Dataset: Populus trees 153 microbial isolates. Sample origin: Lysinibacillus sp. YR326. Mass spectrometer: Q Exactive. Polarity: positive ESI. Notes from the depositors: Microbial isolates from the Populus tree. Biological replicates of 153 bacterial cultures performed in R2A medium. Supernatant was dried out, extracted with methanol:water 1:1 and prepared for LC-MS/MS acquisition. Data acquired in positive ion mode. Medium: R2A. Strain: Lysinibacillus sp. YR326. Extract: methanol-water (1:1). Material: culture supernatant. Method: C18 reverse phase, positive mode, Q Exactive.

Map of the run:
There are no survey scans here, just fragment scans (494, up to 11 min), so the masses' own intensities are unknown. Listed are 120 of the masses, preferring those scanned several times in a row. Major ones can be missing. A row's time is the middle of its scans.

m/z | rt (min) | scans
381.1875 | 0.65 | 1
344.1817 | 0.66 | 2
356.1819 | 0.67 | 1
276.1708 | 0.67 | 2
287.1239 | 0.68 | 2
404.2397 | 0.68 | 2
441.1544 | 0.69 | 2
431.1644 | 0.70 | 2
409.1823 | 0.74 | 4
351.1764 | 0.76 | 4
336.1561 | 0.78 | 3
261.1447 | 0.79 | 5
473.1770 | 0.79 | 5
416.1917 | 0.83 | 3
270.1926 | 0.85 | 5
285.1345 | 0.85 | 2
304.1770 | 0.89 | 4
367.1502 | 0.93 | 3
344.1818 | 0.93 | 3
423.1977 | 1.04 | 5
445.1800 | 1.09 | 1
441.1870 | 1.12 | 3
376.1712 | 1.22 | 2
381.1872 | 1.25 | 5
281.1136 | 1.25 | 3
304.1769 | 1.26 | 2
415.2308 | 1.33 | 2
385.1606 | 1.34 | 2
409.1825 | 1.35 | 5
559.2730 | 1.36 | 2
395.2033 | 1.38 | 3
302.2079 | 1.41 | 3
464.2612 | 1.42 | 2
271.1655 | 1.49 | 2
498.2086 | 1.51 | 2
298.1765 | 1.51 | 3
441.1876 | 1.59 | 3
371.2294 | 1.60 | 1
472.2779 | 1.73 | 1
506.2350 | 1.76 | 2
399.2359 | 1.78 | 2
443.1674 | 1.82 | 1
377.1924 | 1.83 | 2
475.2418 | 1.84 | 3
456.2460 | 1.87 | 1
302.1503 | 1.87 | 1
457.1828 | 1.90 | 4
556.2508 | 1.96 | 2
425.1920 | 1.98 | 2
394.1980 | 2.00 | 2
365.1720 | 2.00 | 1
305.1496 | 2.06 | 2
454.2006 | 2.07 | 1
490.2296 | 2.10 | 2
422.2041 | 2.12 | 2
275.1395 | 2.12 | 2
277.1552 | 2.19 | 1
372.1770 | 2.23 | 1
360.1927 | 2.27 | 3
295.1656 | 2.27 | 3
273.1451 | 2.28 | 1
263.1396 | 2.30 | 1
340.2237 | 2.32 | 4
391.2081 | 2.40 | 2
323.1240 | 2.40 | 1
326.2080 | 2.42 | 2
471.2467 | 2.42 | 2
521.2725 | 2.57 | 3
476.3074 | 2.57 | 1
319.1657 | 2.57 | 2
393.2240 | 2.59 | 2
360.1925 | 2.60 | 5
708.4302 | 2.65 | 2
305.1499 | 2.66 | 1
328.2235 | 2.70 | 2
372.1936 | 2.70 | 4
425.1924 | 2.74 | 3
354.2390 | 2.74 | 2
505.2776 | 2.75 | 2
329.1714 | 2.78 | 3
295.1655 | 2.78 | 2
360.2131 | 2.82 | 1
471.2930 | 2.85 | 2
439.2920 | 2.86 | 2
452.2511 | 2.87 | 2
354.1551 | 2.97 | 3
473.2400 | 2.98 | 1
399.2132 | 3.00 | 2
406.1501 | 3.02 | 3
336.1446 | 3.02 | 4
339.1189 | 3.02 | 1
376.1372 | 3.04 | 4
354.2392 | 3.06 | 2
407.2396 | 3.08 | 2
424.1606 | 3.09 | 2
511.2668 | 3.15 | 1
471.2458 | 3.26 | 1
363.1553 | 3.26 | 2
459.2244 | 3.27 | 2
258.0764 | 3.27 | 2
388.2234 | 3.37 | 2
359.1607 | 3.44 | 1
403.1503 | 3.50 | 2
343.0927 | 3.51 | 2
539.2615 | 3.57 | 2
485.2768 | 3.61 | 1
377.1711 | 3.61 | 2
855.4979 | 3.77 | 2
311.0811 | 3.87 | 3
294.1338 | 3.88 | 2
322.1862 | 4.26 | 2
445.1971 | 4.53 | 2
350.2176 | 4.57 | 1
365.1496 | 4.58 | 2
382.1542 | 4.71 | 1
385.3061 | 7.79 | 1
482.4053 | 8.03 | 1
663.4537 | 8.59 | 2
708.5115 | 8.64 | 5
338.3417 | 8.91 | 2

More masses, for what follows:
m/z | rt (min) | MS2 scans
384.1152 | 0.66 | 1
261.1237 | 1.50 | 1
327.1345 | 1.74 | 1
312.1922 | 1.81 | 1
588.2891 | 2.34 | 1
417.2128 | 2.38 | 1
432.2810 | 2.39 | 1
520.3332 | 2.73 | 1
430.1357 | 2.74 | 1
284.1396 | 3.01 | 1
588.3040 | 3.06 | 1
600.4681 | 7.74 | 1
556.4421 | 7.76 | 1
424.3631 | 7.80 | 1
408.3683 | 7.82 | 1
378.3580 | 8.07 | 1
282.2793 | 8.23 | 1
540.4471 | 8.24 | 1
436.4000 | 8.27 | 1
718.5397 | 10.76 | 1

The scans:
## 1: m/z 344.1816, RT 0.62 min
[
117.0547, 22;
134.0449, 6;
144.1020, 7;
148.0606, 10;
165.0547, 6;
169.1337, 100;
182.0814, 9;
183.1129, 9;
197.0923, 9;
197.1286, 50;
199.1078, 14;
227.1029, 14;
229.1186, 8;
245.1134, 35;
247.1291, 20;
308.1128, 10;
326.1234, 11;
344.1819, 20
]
Tentatively Pro-Val-Glu, CC(C)C(NC(=O)C1CCCN1)C(=O)NC(CCC(=O)O)C(=O)O or a related isomer (C15H25N3O6, [M+H]+). (p = 0.51).
Assigned peaks: 344.1819 precursor; 247.1291 C10H19N2O5+ (C5H7NO lost); 245.1134 C10H17N2O5+ (C5H9NO lost); 229.1186 C10H17N2O4+; 227.1029 C10H15N2O4+; 199.1078 C9H15N2O3+; 197.1286 C10H17N2O2+; 197.0923 C9H13N2O3+; 183.1129 C9H15N2O2+; 182.0814 C9H12NO3+; 169.1337 C9H17N2O+; 165.0547 C9H9O3+; 148.0606 C5H10NO4+; 144.1020 C7H14NO2+; 134.0449 C4H8NO4+; 117.0547 C5H9O3+

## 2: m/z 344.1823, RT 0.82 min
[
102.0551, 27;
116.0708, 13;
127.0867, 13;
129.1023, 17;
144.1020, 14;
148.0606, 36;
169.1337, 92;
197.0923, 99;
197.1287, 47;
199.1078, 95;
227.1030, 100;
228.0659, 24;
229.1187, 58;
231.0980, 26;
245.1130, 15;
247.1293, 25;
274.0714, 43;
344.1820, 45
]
Tentatively Pro-Glu-Val, CC(C)C(NC(=O)C(CCC(=O)O)NC(=O)C1CCCN1)C(=O)O or a related isomer (C15H25N3O6, [M+H]+). (p = 0.52). Class: Carboxylic acids and derivatives.
Assigned peaks: 344.1820 precursor; 247.1293 C10H19N2O5+ (C5H7NO lost); 245.1130 C10H17N2O5+ (C5H9NO lost); 231.0980 C9H15N2O5+; 229.1187 C10H17N2O4+; 227.1030 C10H15N2O4+; 199.1078 C9H15N2O3+; 197.1287 C10H17N2O2+; 197.0923 C9H13N2O3+; 169.1337 C9H17N2O+; 148.0606 C5H10NO4+; 144.1020 C7H14NO2+; 129.1023 C6H13N2O+; 127.0867 C6H11N2O+; 116.0708 C5H10NO2+; 102.0551 C4H8NO2+
Structure candidates for C15H25N3O6 [M+H]+, most likely first: Pro-Glu-Val, CC(C)C(NC(=O)C(CCC(=O)O)NC(=O)C1CCCN1)C(=O)O, p=43%; something else, p=57%

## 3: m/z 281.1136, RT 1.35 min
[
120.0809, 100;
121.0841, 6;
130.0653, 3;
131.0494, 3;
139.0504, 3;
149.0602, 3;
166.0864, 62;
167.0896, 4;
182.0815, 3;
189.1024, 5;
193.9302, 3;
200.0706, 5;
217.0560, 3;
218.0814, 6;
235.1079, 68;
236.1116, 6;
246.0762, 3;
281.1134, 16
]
[M+H]+ of C13H16N2O5. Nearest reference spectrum Asp-Phe, NC(CC(=O)O)C(O)=NC(Cc1ccccc1)C(=O)O; the fit is partial, so an isomer is as likely.
Assigned peaks: 281.1134 precursor; 246.0762 C13H12NO4+ (H2O + NH3 lost); 235.1079 C12H15N2O3+ (CH2O2 lost); 200.0706 C12H10NO2+; 166.0864 C9H12NO2+; 149.0602 C9H9O2+; 131.0494 C9H7O+; 130.0653 C9H8N+

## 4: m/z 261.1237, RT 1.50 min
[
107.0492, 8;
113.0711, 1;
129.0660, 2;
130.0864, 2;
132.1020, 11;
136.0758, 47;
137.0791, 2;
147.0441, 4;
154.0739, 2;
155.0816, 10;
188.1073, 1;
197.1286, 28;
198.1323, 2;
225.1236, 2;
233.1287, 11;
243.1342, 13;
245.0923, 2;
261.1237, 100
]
Tentatively cyclo(tyrosyl-prolyl), O=C1NC(Cc2ccc(O)cc2)C(=O)N2CCCC12 or a related isomer (C14H16N2O3, [M+H]+). (p = 0.50).
Assigned peaks: 261.1237 precursor; 245.0923 C13H13N2O3+ (CH4 lost); 233.1287 C13H17N2O2+ (CO lost); 155.0816 C7H11N2O2+; 147.0441 C9H7O2+; 136.0758 C8H10NO+; 129.0660 C5H9N2O2+; 107.0492 C7H7O+

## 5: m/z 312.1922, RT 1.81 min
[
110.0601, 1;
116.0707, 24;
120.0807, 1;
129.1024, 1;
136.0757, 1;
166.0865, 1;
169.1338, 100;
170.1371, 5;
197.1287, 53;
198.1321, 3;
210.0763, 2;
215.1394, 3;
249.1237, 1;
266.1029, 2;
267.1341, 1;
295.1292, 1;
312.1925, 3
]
Tentatively Pro-Val-Pro, CC(C)C(NC(=O)C1CCCN1)C(=O)N1CCCC1C(=O)O or a related isomer (C15H25N3O4, [M+H]+). (p = 0.52).
Assigned peaks: 312.1925 precursor; 197.1287 C10H17N2O2+; 169.1338 C9H17N2O+; 116.0707 C5H10NO2+
Structure candidates for C15H25N3O4 [M+H]+, most likely first: Pro-Val-Pro, CC(C)C(NC(=O)C1CCCN1)C(=O)N1CCCC1C(=O)O, p=30%; Val-pro-pro, CC(C)C(N)C(=O)N1CCCC1C(=O)N1CCCC1C(=O)O, p=11%; something else, p=59%

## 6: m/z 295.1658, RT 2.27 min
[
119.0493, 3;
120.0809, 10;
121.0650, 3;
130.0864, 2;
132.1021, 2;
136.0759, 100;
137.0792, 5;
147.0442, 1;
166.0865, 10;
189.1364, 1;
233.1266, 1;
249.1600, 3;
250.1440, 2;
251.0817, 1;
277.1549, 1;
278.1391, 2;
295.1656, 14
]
Putatively H-Tyr-Leu-OH (C15H22N2O4, [M+H]+): CC(C)CC(NC(=O)C(N)Cc1ccc(O)cc1)C(=O)O A positional isomer or stereoisomer could give the same spectrum.
Assigned peaks: 295.1656 precursor; 278.1391 C15H20NO4+ (NH3 lost); 250.1440 C14H20NO3+ (CH3NO lost); 249.1600 C14H21N2O2+ (CH2O2 lost); 166.0865 C9H12NO2+; 136.0759 C8H10NO+; 132.1021 C6H14NO2+; 130.0864 C6H12NO2+; 121.0650 C8H9O+; 119.0493 C8H7O+

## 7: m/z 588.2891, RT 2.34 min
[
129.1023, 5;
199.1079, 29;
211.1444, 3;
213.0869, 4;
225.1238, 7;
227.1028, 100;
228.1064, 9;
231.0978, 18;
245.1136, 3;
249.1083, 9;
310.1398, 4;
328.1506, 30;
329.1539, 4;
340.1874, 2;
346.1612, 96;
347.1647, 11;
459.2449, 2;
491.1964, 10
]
Tentatively CC(C)CC(N)C(=O)N1CCCC1C(=O)NC(CCC(=O)O)C(=O)NC(C(=O)NC(CCC(=O)O)C(=O)O)C(C)O or a related isomer (C25H41N5O11, [M+H]+). (p = 0.51). Class: Polypeptides.
Assigned peaks: 346.1612 C14H24N3O7+; 328.1506 C14H22N3O6+; 310.1398 C14H20N3O5+; 249.1083 C9H17N2O6+; 231.0978 C9H15N2O5+; 227.1028 C10H15N2O4+; 225.1238 C11H17N2O3+; 199.1079 C9H15N2O3+; 129.1023 C6H13N2O+

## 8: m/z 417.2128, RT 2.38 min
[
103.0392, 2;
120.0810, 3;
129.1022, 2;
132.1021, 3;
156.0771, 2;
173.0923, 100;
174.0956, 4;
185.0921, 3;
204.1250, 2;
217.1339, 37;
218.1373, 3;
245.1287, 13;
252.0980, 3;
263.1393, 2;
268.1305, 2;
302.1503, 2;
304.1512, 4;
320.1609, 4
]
Tentatively O=C(O)CNC(=O)C1CCCN1C(=O)C(Cc1ccccc1)NC(=O)C1CCCN1 or a related isomer (C21H28N4O5, [M+H]+). (p = 0.52).
Assigned peaks: 320.1609 C16H22N3O4+ (C5H7NO lost); 245.1287 C14H17N2O2+; 217.1339 C13H17N2O+; 173.0923 C7H13N2O3+

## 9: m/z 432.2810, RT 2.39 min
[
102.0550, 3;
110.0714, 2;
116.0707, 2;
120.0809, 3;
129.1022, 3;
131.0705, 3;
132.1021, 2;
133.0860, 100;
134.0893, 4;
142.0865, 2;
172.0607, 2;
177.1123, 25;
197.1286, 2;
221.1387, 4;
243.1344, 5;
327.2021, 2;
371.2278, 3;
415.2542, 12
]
[M+NH4]+ of C18H38O10, probably Nonaethylene glycol, OCCOCCOCCOCCOCCOCCOCCOCCOCCO. (p = 0.90). Class: Organooxygen compounds.
Assigned peaks: 415.2542 C18H39O10+ (NH3 lost); 177.1123 C8H17O4+ (piece *CCOCCOCCOCCO); 133.0860 C6H13O3+ (piece *CCOCCOCCO)
Structure candidates for C18H38O10 [M+NH4]+, most likely first: Nonaethylene glycol, OCCOCCOCCOCCOCCOCCOCCOCCOCCO, p=90%; something else, p=10%

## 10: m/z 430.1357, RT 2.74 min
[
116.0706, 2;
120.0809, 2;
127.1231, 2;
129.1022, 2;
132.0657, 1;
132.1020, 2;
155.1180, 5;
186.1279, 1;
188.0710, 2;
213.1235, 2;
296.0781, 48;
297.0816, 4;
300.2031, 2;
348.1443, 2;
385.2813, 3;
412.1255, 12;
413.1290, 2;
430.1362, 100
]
[M+H]+ of C19H19N5O7; best candidate, uncertain: O=c1[nH]c(=O)c2nc(-c3c[nH]c4ccccc34)c(=O)n(CC(O)C(O)C(O)CO)c2[nH]1. (p = 0.58).
Assigned peaks: 430.1362 precursor; 412.1255 C19H18N5O6+ (H2O lost); 296.0781 C14H10N5O3+; 129.1022 C6H13N2O+; 116.0706 C5H10NO2+
Structure candidates for C19H19N5O7 [M+H]+, most likely first: O=c1[nH]c(=O)c2nc(-c3c[nH]c4ccccc34)c(=O)n(CC(O)C(O)C(O)CO)c2[nH]1, p=58%; something else, p=42%

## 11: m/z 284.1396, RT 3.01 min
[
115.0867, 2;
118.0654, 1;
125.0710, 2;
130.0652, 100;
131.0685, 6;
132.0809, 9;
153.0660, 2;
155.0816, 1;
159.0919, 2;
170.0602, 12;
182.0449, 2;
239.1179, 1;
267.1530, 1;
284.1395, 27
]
Neutral formula C16H17N3O2 ([M+H]+); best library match cyclo(L-Trp-L-Pro), SMILES O=C1NC(Cc2c[nH]c3ccccc23)C(=O)N2CCCC12.
Assigned peaks: 284.1395 precursor; 239.1179 C15H15N2O+ (CH3NO lost); 170.0602 C11H8NO+; 159.0919 C10H11N2+ tryptophan immonium; 155.0816 C7H11N2O2+ (piece *C1NC(=O)C2CCCN2C1=O); 153.0660 C7H9N2O2+ (piece *C1NC(=O)C2CCCN2C1=O); 132.0809 C9H10N+ (piece *Cc1c[nH]c2ccccc12); 130.0652 C9H8N+ indolylmethyl (quinolinium); 125.0710 C6H9N2O+; 118.0654 C8H8N+ (piece *c1c[nH]c2ccccc12); 115.0867 C5H11N2O+

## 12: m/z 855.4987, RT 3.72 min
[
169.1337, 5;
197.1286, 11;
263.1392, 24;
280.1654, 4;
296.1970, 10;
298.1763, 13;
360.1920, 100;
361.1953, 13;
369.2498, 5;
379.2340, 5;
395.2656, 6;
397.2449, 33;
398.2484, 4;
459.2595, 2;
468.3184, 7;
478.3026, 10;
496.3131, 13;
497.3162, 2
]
Tentatively CC(C)C(NC(=O)C(NC(=O)C1CCCN1C(=O)C(N)C(C)O)C(C)C)C(=O)NC(C(=O)N1CCCC1C(=O)N1CCCC1C(=O)NC(Cc1ccccc1)C(=O)O)C(C)C or a related isomer (C43H66N8O10, [M+H]+). (p = 0.63).
Assigned peaks: 298.1763 C14H24N3O4+; 296.1970 C15H26N3O3+; 263.1392 C14H19N2O3+; 197.1286 C10H17N2O2+; 169.1337 C9H17N2O+

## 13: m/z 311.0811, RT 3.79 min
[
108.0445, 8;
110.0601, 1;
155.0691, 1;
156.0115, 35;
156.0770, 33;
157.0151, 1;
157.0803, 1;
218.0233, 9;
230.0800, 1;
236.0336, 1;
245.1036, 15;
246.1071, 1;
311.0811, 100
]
[M+H]+ of Sulfadimethoxine (C12H14N4O4S); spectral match. COc1cc(NS(=O)(=O)c2ccc(N)cc2)nc(OC)n1 Regioisomers cannot be ruled out by MS2.
Assigned peaks: 311.0811 precursor; 245.1036 C12H13N4O2+ (H2O2S lost); 218.0233 C6H8N3O4S+ (piece *S(=O)(=O)Nc1cc(OC)nc(OC)n1); 156.0770 C6H10N3O2+ (piece *Nc1cc(OC)nc(OC)n1); 156.0115 C6H6NO2S+ (piece *S(=O)(=O)c1ccc(N)cc1); 108.0445 C6H6NO+

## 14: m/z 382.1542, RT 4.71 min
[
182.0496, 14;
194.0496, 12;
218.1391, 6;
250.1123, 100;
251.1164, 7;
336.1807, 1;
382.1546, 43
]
[M+H]+ of C16H23N5O4S, probably CSc1nc(NCC=C(C)C)c2ncn(C3OC(CO)C(O)C3O)c2n1. (p = 0.74). Class: Purine nucleosides.
Assigned peaks: 382.1546 precursor; 250.1123 C11H16N5S+ (piece *n1cnc2c(NCC=C(C)C)nc(SC)nc21); 218.1391 C10H20NO4+; 194.0496 C7H8N5S+; 182.0496 C6H8N5S+
Structure candidates for C16H23N5O4S [M+H]+, most likely first: CSc1nc(NCC=C(C)C)c2ncn(C3OC(CO)C(O)C3O)c2n1, p=74%; something else, p=26%

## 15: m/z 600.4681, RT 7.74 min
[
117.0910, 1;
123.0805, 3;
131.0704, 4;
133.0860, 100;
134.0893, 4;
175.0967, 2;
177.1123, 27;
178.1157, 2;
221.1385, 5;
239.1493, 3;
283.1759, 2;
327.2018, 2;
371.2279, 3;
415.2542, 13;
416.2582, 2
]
Likely Polidocanol, CCCCCCCCCCCCOCCOCCOCCOCCOCCOCCOCCOCCOCCO or a close isomer (C30H62O10, [M+NH4]+). (p = 0.76).
Assigned peaks: 415.2542 C18H39O10+; 221.1385 C10H21O5+; 177.1123 C8H17O4+; 133.0860 C6H13O3+; 131.0704 C6H11O3+

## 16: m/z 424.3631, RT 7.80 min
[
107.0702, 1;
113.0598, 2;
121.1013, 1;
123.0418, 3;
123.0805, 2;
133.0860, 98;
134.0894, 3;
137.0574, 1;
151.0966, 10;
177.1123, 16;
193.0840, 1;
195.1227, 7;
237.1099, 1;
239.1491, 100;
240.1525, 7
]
Likely Laureth-5, CCCCCCCCCCCCOCCOCCOCCOCCOCCO or a close isomer (C22H46O6, [M+NH4]+). (p = 0.79).
Assigned peaks: 239.1491 C10H23O6+; 195.1227 C8H19O5+; 151.0966 C6H15O4+
Structure candidates for C22H46O6 [M+NH4]+, most likely first: Laureth-5, CCCCCCCCCCCCOCCOCCOCCOCCOCCO, p=44%; CCCCCCCCCCC(C)OCCOCCOCCOCCOCCO, p=17%; CCCCCCCCCC(CC)OCCOCCOCCOCCOCCO, p=4%; CCCCCCCC(CCCC)OCCOCCOCCOCCOCCO, p=3%; something else, p=32%

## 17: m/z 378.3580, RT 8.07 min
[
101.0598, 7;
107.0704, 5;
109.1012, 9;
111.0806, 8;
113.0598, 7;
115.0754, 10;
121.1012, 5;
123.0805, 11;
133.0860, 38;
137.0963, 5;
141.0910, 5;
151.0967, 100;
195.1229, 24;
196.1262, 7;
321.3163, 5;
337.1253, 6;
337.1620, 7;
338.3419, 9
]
Tentatively 2-[2-(2-pentadecoxyethoxy)ethoxy]ethanol, CCCCCCCCCCCCCCCOCCOCCOCCO or a related isomer (C21H44O4, [M+NH4]+). (p = 0.54).
Assigned peaks: 151.0967 C6H15O4+; 141.0910 C8H13O2+; 137.0963 C9H13O+; 123.0805 C8H11O+; 121.1012 C9H13+; 115.0754 C6H11O2+; 113.0598 C6H9O2+; 111.0806 C7H11O+; 109.1012 C8H13+; 107.0704 C4H11O3+; 101.0598 C5H9O2+

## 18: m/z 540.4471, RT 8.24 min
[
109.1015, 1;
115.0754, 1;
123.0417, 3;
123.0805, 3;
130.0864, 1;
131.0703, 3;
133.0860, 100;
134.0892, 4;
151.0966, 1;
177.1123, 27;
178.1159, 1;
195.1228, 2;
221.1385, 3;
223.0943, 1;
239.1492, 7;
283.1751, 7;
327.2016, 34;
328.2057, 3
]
Tentatively CCCCCCCCCCCCCCOCCOCCOCCOCCOCCOCCOCCO or a related isomer (C28H58O8, [M+NH4]+). (p = 0.51).
Assigned peaks: 327.2016 C14H31O8+; 283.1751 C12H27O7+; 239.1492 C10H23O6+

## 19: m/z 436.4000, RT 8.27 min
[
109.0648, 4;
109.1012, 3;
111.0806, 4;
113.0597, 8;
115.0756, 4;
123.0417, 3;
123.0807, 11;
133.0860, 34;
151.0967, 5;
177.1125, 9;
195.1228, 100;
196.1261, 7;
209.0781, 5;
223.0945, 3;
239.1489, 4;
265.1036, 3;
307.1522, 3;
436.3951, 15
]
Tentatively 2-[2-[2-(2-hexadecoxyethoxy)ethoxy]ethoxy]ethanol, CCCCCCCCCCCCCCCCOCCOCCOCCOCCO or a related isomer (C24H50O5, [M+NH4]+). (p = 0.69).
Assigned peaks: 436.3951 precursor; 195.1228 C8H19O5+; 151.0967 C6H15O4+; 123.0807 C8H11O+; 113.0597 C6H9O2+

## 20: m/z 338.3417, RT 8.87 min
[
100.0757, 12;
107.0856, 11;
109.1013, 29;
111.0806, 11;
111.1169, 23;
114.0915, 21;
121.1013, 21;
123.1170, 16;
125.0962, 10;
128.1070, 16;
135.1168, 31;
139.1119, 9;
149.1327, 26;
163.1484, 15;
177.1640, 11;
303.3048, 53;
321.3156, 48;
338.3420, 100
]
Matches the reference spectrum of FA 22:1 amide: C22H43NO, ion [M+H]+. Double-bond position and branching are not determined.
Assigned peaks: 338.3420 precursor; 321.3156 C22H41O+ (NH3 lost); 303.3048 C22H39+ (H2O + NH3 lost); 177.1640 C13H21+; 163.1484 C12H19+; 149.1327 C11H17+; 139.1119 C9H15O+; 135.1168 C10H15+; 128.1070 C7H14NO+; 123.1170 C9H15+; 121.1013 C9H13+; 114.0915 C6H12NO+; 111.1169 C8H15+; 109.1013 C8H13+

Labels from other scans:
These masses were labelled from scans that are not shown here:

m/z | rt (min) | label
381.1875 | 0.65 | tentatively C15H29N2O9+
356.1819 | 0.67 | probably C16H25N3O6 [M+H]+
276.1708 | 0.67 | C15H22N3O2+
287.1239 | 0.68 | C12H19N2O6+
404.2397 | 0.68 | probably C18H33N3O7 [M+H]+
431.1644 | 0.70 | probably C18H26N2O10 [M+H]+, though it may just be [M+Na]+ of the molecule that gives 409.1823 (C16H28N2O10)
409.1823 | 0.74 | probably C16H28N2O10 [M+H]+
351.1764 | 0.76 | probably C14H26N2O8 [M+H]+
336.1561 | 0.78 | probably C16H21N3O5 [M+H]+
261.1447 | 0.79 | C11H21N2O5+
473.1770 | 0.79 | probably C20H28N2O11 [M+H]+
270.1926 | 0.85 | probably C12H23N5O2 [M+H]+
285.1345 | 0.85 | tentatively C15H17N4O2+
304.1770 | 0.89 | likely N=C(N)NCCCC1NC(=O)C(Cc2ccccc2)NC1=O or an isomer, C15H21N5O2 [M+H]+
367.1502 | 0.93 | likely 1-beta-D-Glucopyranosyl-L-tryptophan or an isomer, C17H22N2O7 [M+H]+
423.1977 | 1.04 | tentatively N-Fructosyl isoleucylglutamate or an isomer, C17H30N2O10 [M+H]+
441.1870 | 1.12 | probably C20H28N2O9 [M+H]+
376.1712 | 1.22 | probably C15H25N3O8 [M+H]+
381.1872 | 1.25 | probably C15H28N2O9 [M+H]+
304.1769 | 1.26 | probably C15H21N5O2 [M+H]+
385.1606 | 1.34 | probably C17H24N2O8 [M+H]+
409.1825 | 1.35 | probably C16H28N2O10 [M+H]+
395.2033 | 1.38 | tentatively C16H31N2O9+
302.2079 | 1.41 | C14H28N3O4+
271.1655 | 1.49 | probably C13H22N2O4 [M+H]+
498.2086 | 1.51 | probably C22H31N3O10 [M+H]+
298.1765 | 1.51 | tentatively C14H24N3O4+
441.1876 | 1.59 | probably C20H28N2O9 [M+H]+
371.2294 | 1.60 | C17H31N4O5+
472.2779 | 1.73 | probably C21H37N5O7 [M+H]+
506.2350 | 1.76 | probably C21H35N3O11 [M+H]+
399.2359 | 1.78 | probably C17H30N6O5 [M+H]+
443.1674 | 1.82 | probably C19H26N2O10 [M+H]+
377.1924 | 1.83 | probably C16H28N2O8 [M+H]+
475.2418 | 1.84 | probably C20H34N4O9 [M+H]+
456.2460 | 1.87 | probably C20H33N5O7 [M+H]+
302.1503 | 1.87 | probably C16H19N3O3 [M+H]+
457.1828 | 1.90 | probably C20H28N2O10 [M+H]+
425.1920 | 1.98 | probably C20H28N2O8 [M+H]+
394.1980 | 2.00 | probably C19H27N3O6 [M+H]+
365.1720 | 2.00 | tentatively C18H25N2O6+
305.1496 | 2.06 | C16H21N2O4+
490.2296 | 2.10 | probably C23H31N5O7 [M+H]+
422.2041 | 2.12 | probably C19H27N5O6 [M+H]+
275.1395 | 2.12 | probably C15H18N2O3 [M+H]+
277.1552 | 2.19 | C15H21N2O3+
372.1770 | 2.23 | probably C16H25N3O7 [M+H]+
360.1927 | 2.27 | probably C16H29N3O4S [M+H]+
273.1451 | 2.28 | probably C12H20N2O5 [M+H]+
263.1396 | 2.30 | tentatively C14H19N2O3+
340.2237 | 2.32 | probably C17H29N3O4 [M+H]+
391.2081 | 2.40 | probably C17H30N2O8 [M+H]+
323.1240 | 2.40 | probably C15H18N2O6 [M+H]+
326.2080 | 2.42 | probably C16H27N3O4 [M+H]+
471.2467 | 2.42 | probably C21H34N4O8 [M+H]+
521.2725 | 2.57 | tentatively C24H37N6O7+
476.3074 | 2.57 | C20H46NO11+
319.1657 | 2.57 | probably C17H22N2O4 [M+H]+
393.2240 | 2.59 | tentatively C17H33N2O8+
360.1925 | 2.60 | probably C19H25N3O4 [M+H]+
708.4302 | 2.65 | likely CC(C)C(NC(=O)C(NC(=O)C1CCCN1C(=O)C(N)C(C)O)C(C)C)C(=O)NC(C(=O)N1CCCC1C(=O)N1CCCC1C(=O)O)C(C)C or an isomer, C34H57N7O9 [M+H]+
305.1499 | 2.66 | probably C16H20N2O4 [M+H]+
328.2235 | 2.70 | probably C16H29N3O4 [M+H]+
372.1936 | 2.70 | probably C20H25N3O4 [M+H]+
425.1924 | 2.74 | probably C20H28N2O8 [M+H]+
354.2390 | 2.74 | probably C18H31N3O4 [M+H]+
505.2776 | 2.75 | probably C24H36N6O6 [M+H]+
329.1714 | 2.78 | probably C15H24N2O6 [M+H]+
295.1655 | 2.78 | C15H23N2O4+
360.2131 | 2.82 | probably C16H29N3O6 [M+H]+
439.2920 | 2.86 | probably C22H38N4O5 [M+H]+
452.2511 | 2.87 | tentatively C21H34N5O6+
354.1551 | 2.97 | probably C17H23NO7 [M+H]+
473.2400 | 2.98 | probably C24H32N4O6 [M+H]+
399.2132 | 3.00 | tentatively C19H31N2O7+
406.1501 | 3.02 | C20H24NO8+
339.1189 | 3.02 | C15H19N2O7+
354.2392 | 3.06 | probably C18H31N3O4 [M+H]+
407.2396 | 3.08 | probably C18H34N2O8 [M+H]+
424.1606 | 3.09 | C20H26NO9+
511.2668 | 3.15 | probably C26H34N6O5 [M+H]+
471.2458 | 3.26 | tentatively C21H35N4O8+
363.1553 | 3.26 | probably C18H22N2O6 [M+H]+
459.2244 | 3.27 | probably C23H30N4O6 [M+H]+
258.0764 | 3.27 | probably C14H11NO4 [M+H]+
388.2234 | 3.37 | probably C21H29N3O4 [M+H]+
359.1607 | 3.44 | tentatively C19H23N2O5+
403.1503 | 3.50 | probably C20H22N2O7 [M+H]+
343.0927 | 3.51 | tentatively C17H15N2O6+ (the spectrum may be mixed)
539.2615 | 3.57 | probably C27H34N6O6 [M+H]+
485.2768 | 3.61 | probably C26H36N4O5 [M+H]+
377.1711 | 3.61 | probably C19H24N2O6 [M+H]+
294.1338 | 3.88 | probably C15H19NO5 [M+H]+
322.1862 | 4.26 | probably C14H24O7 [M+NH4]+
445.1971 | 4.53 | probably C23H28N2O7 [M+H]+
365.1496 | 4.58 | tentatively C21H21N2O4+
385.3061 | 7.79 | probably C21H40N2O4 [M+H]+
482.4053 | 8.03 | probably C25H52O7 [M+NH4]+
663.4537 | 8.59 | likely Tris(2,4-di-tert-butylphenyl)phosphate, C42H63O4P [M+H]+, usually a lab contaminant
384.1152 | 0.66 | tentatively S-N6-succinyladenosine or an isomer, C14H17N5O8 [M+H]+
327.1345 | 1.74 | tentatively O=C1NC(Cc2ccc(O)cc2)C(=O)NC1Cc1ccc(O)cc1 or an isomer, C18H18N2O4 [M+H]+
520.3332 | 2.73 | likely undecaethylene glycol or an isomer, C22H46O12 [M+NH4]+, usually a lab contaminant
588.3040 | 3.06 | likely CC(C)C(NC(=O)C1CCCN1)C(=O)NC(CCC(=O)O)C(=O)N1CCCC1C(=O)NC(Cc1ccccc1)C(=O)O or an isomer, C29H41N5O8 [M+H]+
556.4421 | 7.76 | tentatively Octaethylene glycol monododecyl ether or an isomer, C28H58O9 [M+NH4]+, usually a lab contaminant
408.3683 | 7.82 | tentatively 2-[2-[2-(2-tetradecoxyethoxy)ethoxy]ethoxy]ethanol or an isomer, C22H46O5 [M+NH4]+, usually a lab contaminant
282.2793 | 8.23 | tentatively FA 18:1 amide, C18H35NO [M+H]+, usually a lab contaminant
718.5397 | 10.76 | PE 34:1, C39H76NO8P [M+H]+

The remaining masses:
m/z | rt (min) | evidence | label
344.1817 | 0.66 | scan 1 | tentatively Pro-Val-Glu or an isomer, C15H25N3O6 [M+H]+
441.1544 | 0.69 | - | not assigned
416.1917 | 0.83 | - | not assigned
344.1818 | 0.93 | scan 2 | tentatively Pro-Glu-Val or an isomer, C15H25N3O6 [M+H]+
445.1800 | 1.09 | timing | probably [M+Na]+ of the molecule that gives 423.1977 (tentatively N-Fructosyl isoleucylglutamate or an isomer)
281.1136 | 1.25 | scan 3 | tentatively Asp-Phe or an isomer, C13H16N2O5 [M+H]+
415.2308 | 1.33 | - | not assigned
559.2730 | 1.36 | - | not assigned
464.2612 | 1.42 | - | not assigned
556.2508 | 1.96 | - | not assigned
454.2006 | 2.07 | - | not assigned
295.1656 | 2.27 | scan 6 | putatively H-Tyr-Leu-OH or an isomer, C15H22N2O4 [M+H]+
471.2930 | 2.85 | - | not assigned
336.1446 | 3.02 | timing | probably [M+H-H2O]+ of the molecule that gives 354.1551 (C17H23NO7)
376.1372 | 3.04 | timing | probably [M+Na]+ of the molecule that gives 354.1551 (C17H23NO7)
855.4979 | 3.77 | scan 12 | tentatively CC(C)C(NC(=O)C(NC(=O)C1CCCN1C(=O)C(N)C(C)O)C(C)C)C(=O)NC(C(=O)N1CCCC1C(=O)N1CCCC1C(=O)NC(Cc1ccccc1)C(=O)O)C(C)C or an isomer, C43H66N8O10 [M+H]+
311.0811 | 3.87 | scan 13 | putatively Sulfadimethoxine, C12H14N4O4S [M+H]+, often an added standard
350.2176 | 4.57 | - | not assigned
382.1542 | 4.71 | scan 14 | likely CSc1nc(NCC=C(C)C)c2ncn(C3OC(CO)C(O)C3O)c2n1, C16H23N5O4S [M+H]+
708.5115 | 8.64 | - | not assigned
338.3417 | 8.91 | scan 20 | putatively FA 22:1 amide, C22H43NO [M+H]+, usually a lab contaminant
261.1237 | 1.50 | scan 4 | tentatively cyclo(tyrosyl-prolyl) or an isomer, C14H16N2O3 [M+H]+
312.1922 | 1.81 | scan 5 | tentatively Pro-Val-Pro or an isomer, C15H25N3O4 [M+H]+
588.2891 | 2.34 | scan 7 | tentatively CC(C)CC(N)C(=O)N1CCCC1C(=O)NC(CCC(=O)O)C(=O)NC(C(=O)NC(CCC(=O)O)C(=O)O)C(C)O or an isomer, C25H41N5O11 [M+H]+
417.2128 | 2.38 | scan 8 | tentatively O=C(O)CNC(=O)C1CCCN1C(=O)C(Cc1ccccc1)NC(=O)C1CCCN1 or an isomer, C21H28N4O5 [M+H]+
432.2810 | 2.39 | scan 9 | likely Nonaethylene glycol, C18H38O10 [M+NH4]+, usually a lab contaminant
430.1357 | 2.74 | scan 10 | tentatively O=c1[nH]c(=O)c2nc(-c3c[nH]c4ccccc34)c(=O)n(CC(O)C(O)C(O)CO)c2[nH]1, C19H19N5O7 [M+H]+
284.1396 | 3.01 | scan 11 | putatively cyclo(L-Trp-L-Pro), C16H17N3O2 [M+H]+
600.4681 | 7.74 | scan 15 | likely Polidocanol or an isomer, C30H62O10 [M+NH4]+, usually a lab contaminant
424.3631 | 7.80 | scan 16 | likely Laureth-5 or an isomer, C22H46O6 [M+NH4]+, usually a lab contaminant
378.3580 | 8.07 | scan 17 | tentatively 2-[2-(2-pentadecoxyethoxy)ethoxy]ethanol or an isomer, C21H44O4 [M+NH4]+, usually a lab contaminant
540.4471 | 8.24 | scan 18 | tentatively CCCCCCCCCCCCCCOCCOCCOCCOCCOCCOCCOCCO or an isomer, C28H58O8 [M+NH4]+, usually a lab contaminant
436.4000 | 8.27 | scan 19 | tentatively 2-[2-[2-(2-hexadecoxyethoxy)ethoxy]ethoxy]ethanol or an isomer, C24H50O5 [M+NH4]+, usually a lab contaminant

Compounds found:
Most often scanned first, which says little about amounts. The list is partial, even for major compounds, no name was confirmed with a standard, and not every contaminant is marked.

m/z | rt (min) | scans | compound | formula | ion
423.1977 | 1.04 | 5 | tentatively N-Fructosyl isoleucylglutamate or an isomer | C17H30N2O10 | [M+H]+
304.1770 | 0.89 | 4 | likely N=C(N)NCCCC1NC(=O)C(Cc2ccccc2)NC1=O or an isomer | C15H21N5O2 | [M+H]+
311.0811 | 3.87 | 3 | putatively Sulfadimethoxine, often an added standard | C12H14N4O4S | [M+H]+
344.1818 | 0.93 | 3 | tentatively Pro-Glu-Val or an isomer | C15H25N3O6 | [M+H]+
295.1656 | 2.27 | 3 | putatively H-Tyr-Leu-OH or an isomer | C15H22N2O4 | [M+H]+
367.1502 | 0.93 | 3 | likely 1-beta-D-Glucopyranosyl-L-tryptophan or an isomer | C17H22N2O7 | [M+H]+
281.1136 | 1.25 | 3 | tentatively Asp-Phe or an isomer | C13H16N2O5 | [M+H]+
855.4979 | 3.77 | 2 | tentatively CC(C)C(NC(=O)C(NC(=O)C1CCCN1C(=O)C(N)C(C)O)C(C)C)C(=O)NC(C(=O)N1CCCC1C(=O)N1CCCC1C(=O)NC(Cc1ccccc1)C(=O)O)C(C)C or an isomer | C43H66N8O10 | [M+H]+
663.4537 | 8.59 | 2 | likely Tris(2,4-di-tert-butylphenyl)phosphate, usually a lab contaminant | C42H63O4P | [M+H]+
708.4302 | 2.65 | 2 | likely CC(C)C(NC(=O)C(NC(=O)C1CCCN1C(=O)C(N)C(C)O)C(C)C)C(=O)NC(C(=O)N1CCCC1C(=O)N1CCCC1C(=O)O)C(C)C or an isomer | C34H57N7O9 | [M+H]+
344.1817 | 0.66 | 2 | tentatively Pro-Val-Glu or an isomer | C15H25N3O6 | [M+H]+
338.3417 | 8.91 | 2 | putatively FA 22:1 amide, usually a lab contaminant | C22H43NO | [M+H]+
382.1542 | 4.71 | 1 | likely CSc1nc(NCC=C(C)C)c2ncn(C3OC(CO)C(O)C3O)c2n1 | C16H23N5O4S | [M+H]+
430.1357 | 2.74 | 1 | tentatively O=c1[nH]c(=O)c2nc(-c3c[nH]c4ccccc34)c(=O)n(CC(O)C(O)C(O)CO)c2[nH]1 | C19H19N5O7 | [M+H]+
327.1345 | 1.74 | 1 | tentatively O=C1NC(Cc2ccc(O)cc2)C(=O)NC1Cc1ccc(O)cc1 or an isomer | C18H18N2O4 | [M+H]+
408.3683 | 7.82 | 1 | tentatively 2-[2-[2-(2-tetradecoxyethoxy)ethoxy]ethoxy]ethanol or an isomer, usually a lab contaminant | C22H46O5 | [M+NH4]+
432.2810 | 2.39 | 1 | likely Nonaethylene glycol, usually a lab contaminant | C18H38O10 | [M+NH4]+
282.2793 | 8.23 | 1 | tentatively FA 18:1 amide, usually a lab contaminant | C18H35NO | [M+H]+
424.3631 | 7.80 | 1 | likely Laureth-5 or an isomer, usually a lab contaminant | C22H46O6 | [M+NH4]+
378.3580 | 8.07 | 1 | tentatively 2-[2-(2-pentadecoxyethoxy)ethoxy]ethanol or an isomer, usually a lab contaminant | C21H44O4 | [M+NH4]+
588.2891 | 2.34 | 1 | tentatively CC(C)CC(N)C(=O)N1CCCC1C(=O)NC(CCC(=O)O)C(=O)NC(C(=O)NC(CCC(=O)O)C(=O)O)C(C)O or an isomer | C25H41N5O11 | [M+H]+
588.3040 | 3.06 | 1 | likely CC(C)C(NC(=O)C1CCCN1)C(=O)NC(CCC(=O)O)C(=O)N1CCCC1C(=O)NC(Cc1ccccc1)C(=O)O or an isomer | C29H41N5O8 | [M+H]+
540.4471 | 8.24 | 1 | tentatively CCCCCCCCCCCCCCOCCOCCOCCOCCOCCOCCOCCO or an isomer, usually a lab contaminant | C28H58O8 | [M+NH4]+
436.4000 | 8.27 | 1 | tentatively 2-[2-[2-(2-hexadecoxyethoxy)ethoxy]ethoxy]ethanol or an isomer, usually a lab contaminant | C24H50O5 | [M+NH4]+
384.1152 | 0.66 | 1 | tentatively S-N6-succinyladenosine or an isomer | C14H17N5O8 | [M+H]+
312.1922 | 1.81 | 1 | tentatively Pro-Val-Pro or an isomer | C15H25N3O4 | [M+H]+
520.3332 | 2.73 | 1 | likely undecaethylene glycol or an isomer, usually a lab contaminant | C22H46O12 | [M+NH4]+
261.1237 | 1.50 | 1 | tentatively cyclo(tyrosyl-prolyl) or an isomer | C14H16N2O3 | [M+H]+
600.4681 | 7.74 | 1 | likely Polidocanol or an isomer, usually a lab contaminant | C30H62O10 | [M+NH4]+
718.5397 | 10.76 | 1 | PE 34:1 | C39H76NO8P | [M+H]+
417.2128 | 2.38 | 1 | tentatively O=C(O)CNC(=O)C1CCCN1C(=O)C(Cc1ccccc1)NC(=O)C1CCCN1 or an isomer | C21H28N4O5 | [M+H]+
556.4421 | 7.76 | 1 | tentatively Octaethylene glycol monododecyl ether or an isomer, usually a lab contaminant | C28H58O9 | [M+NH4]+
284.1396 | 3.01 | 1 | putatively cyclo(L-Trp-L-Pro) | C16H17N3O2 | [M+H]+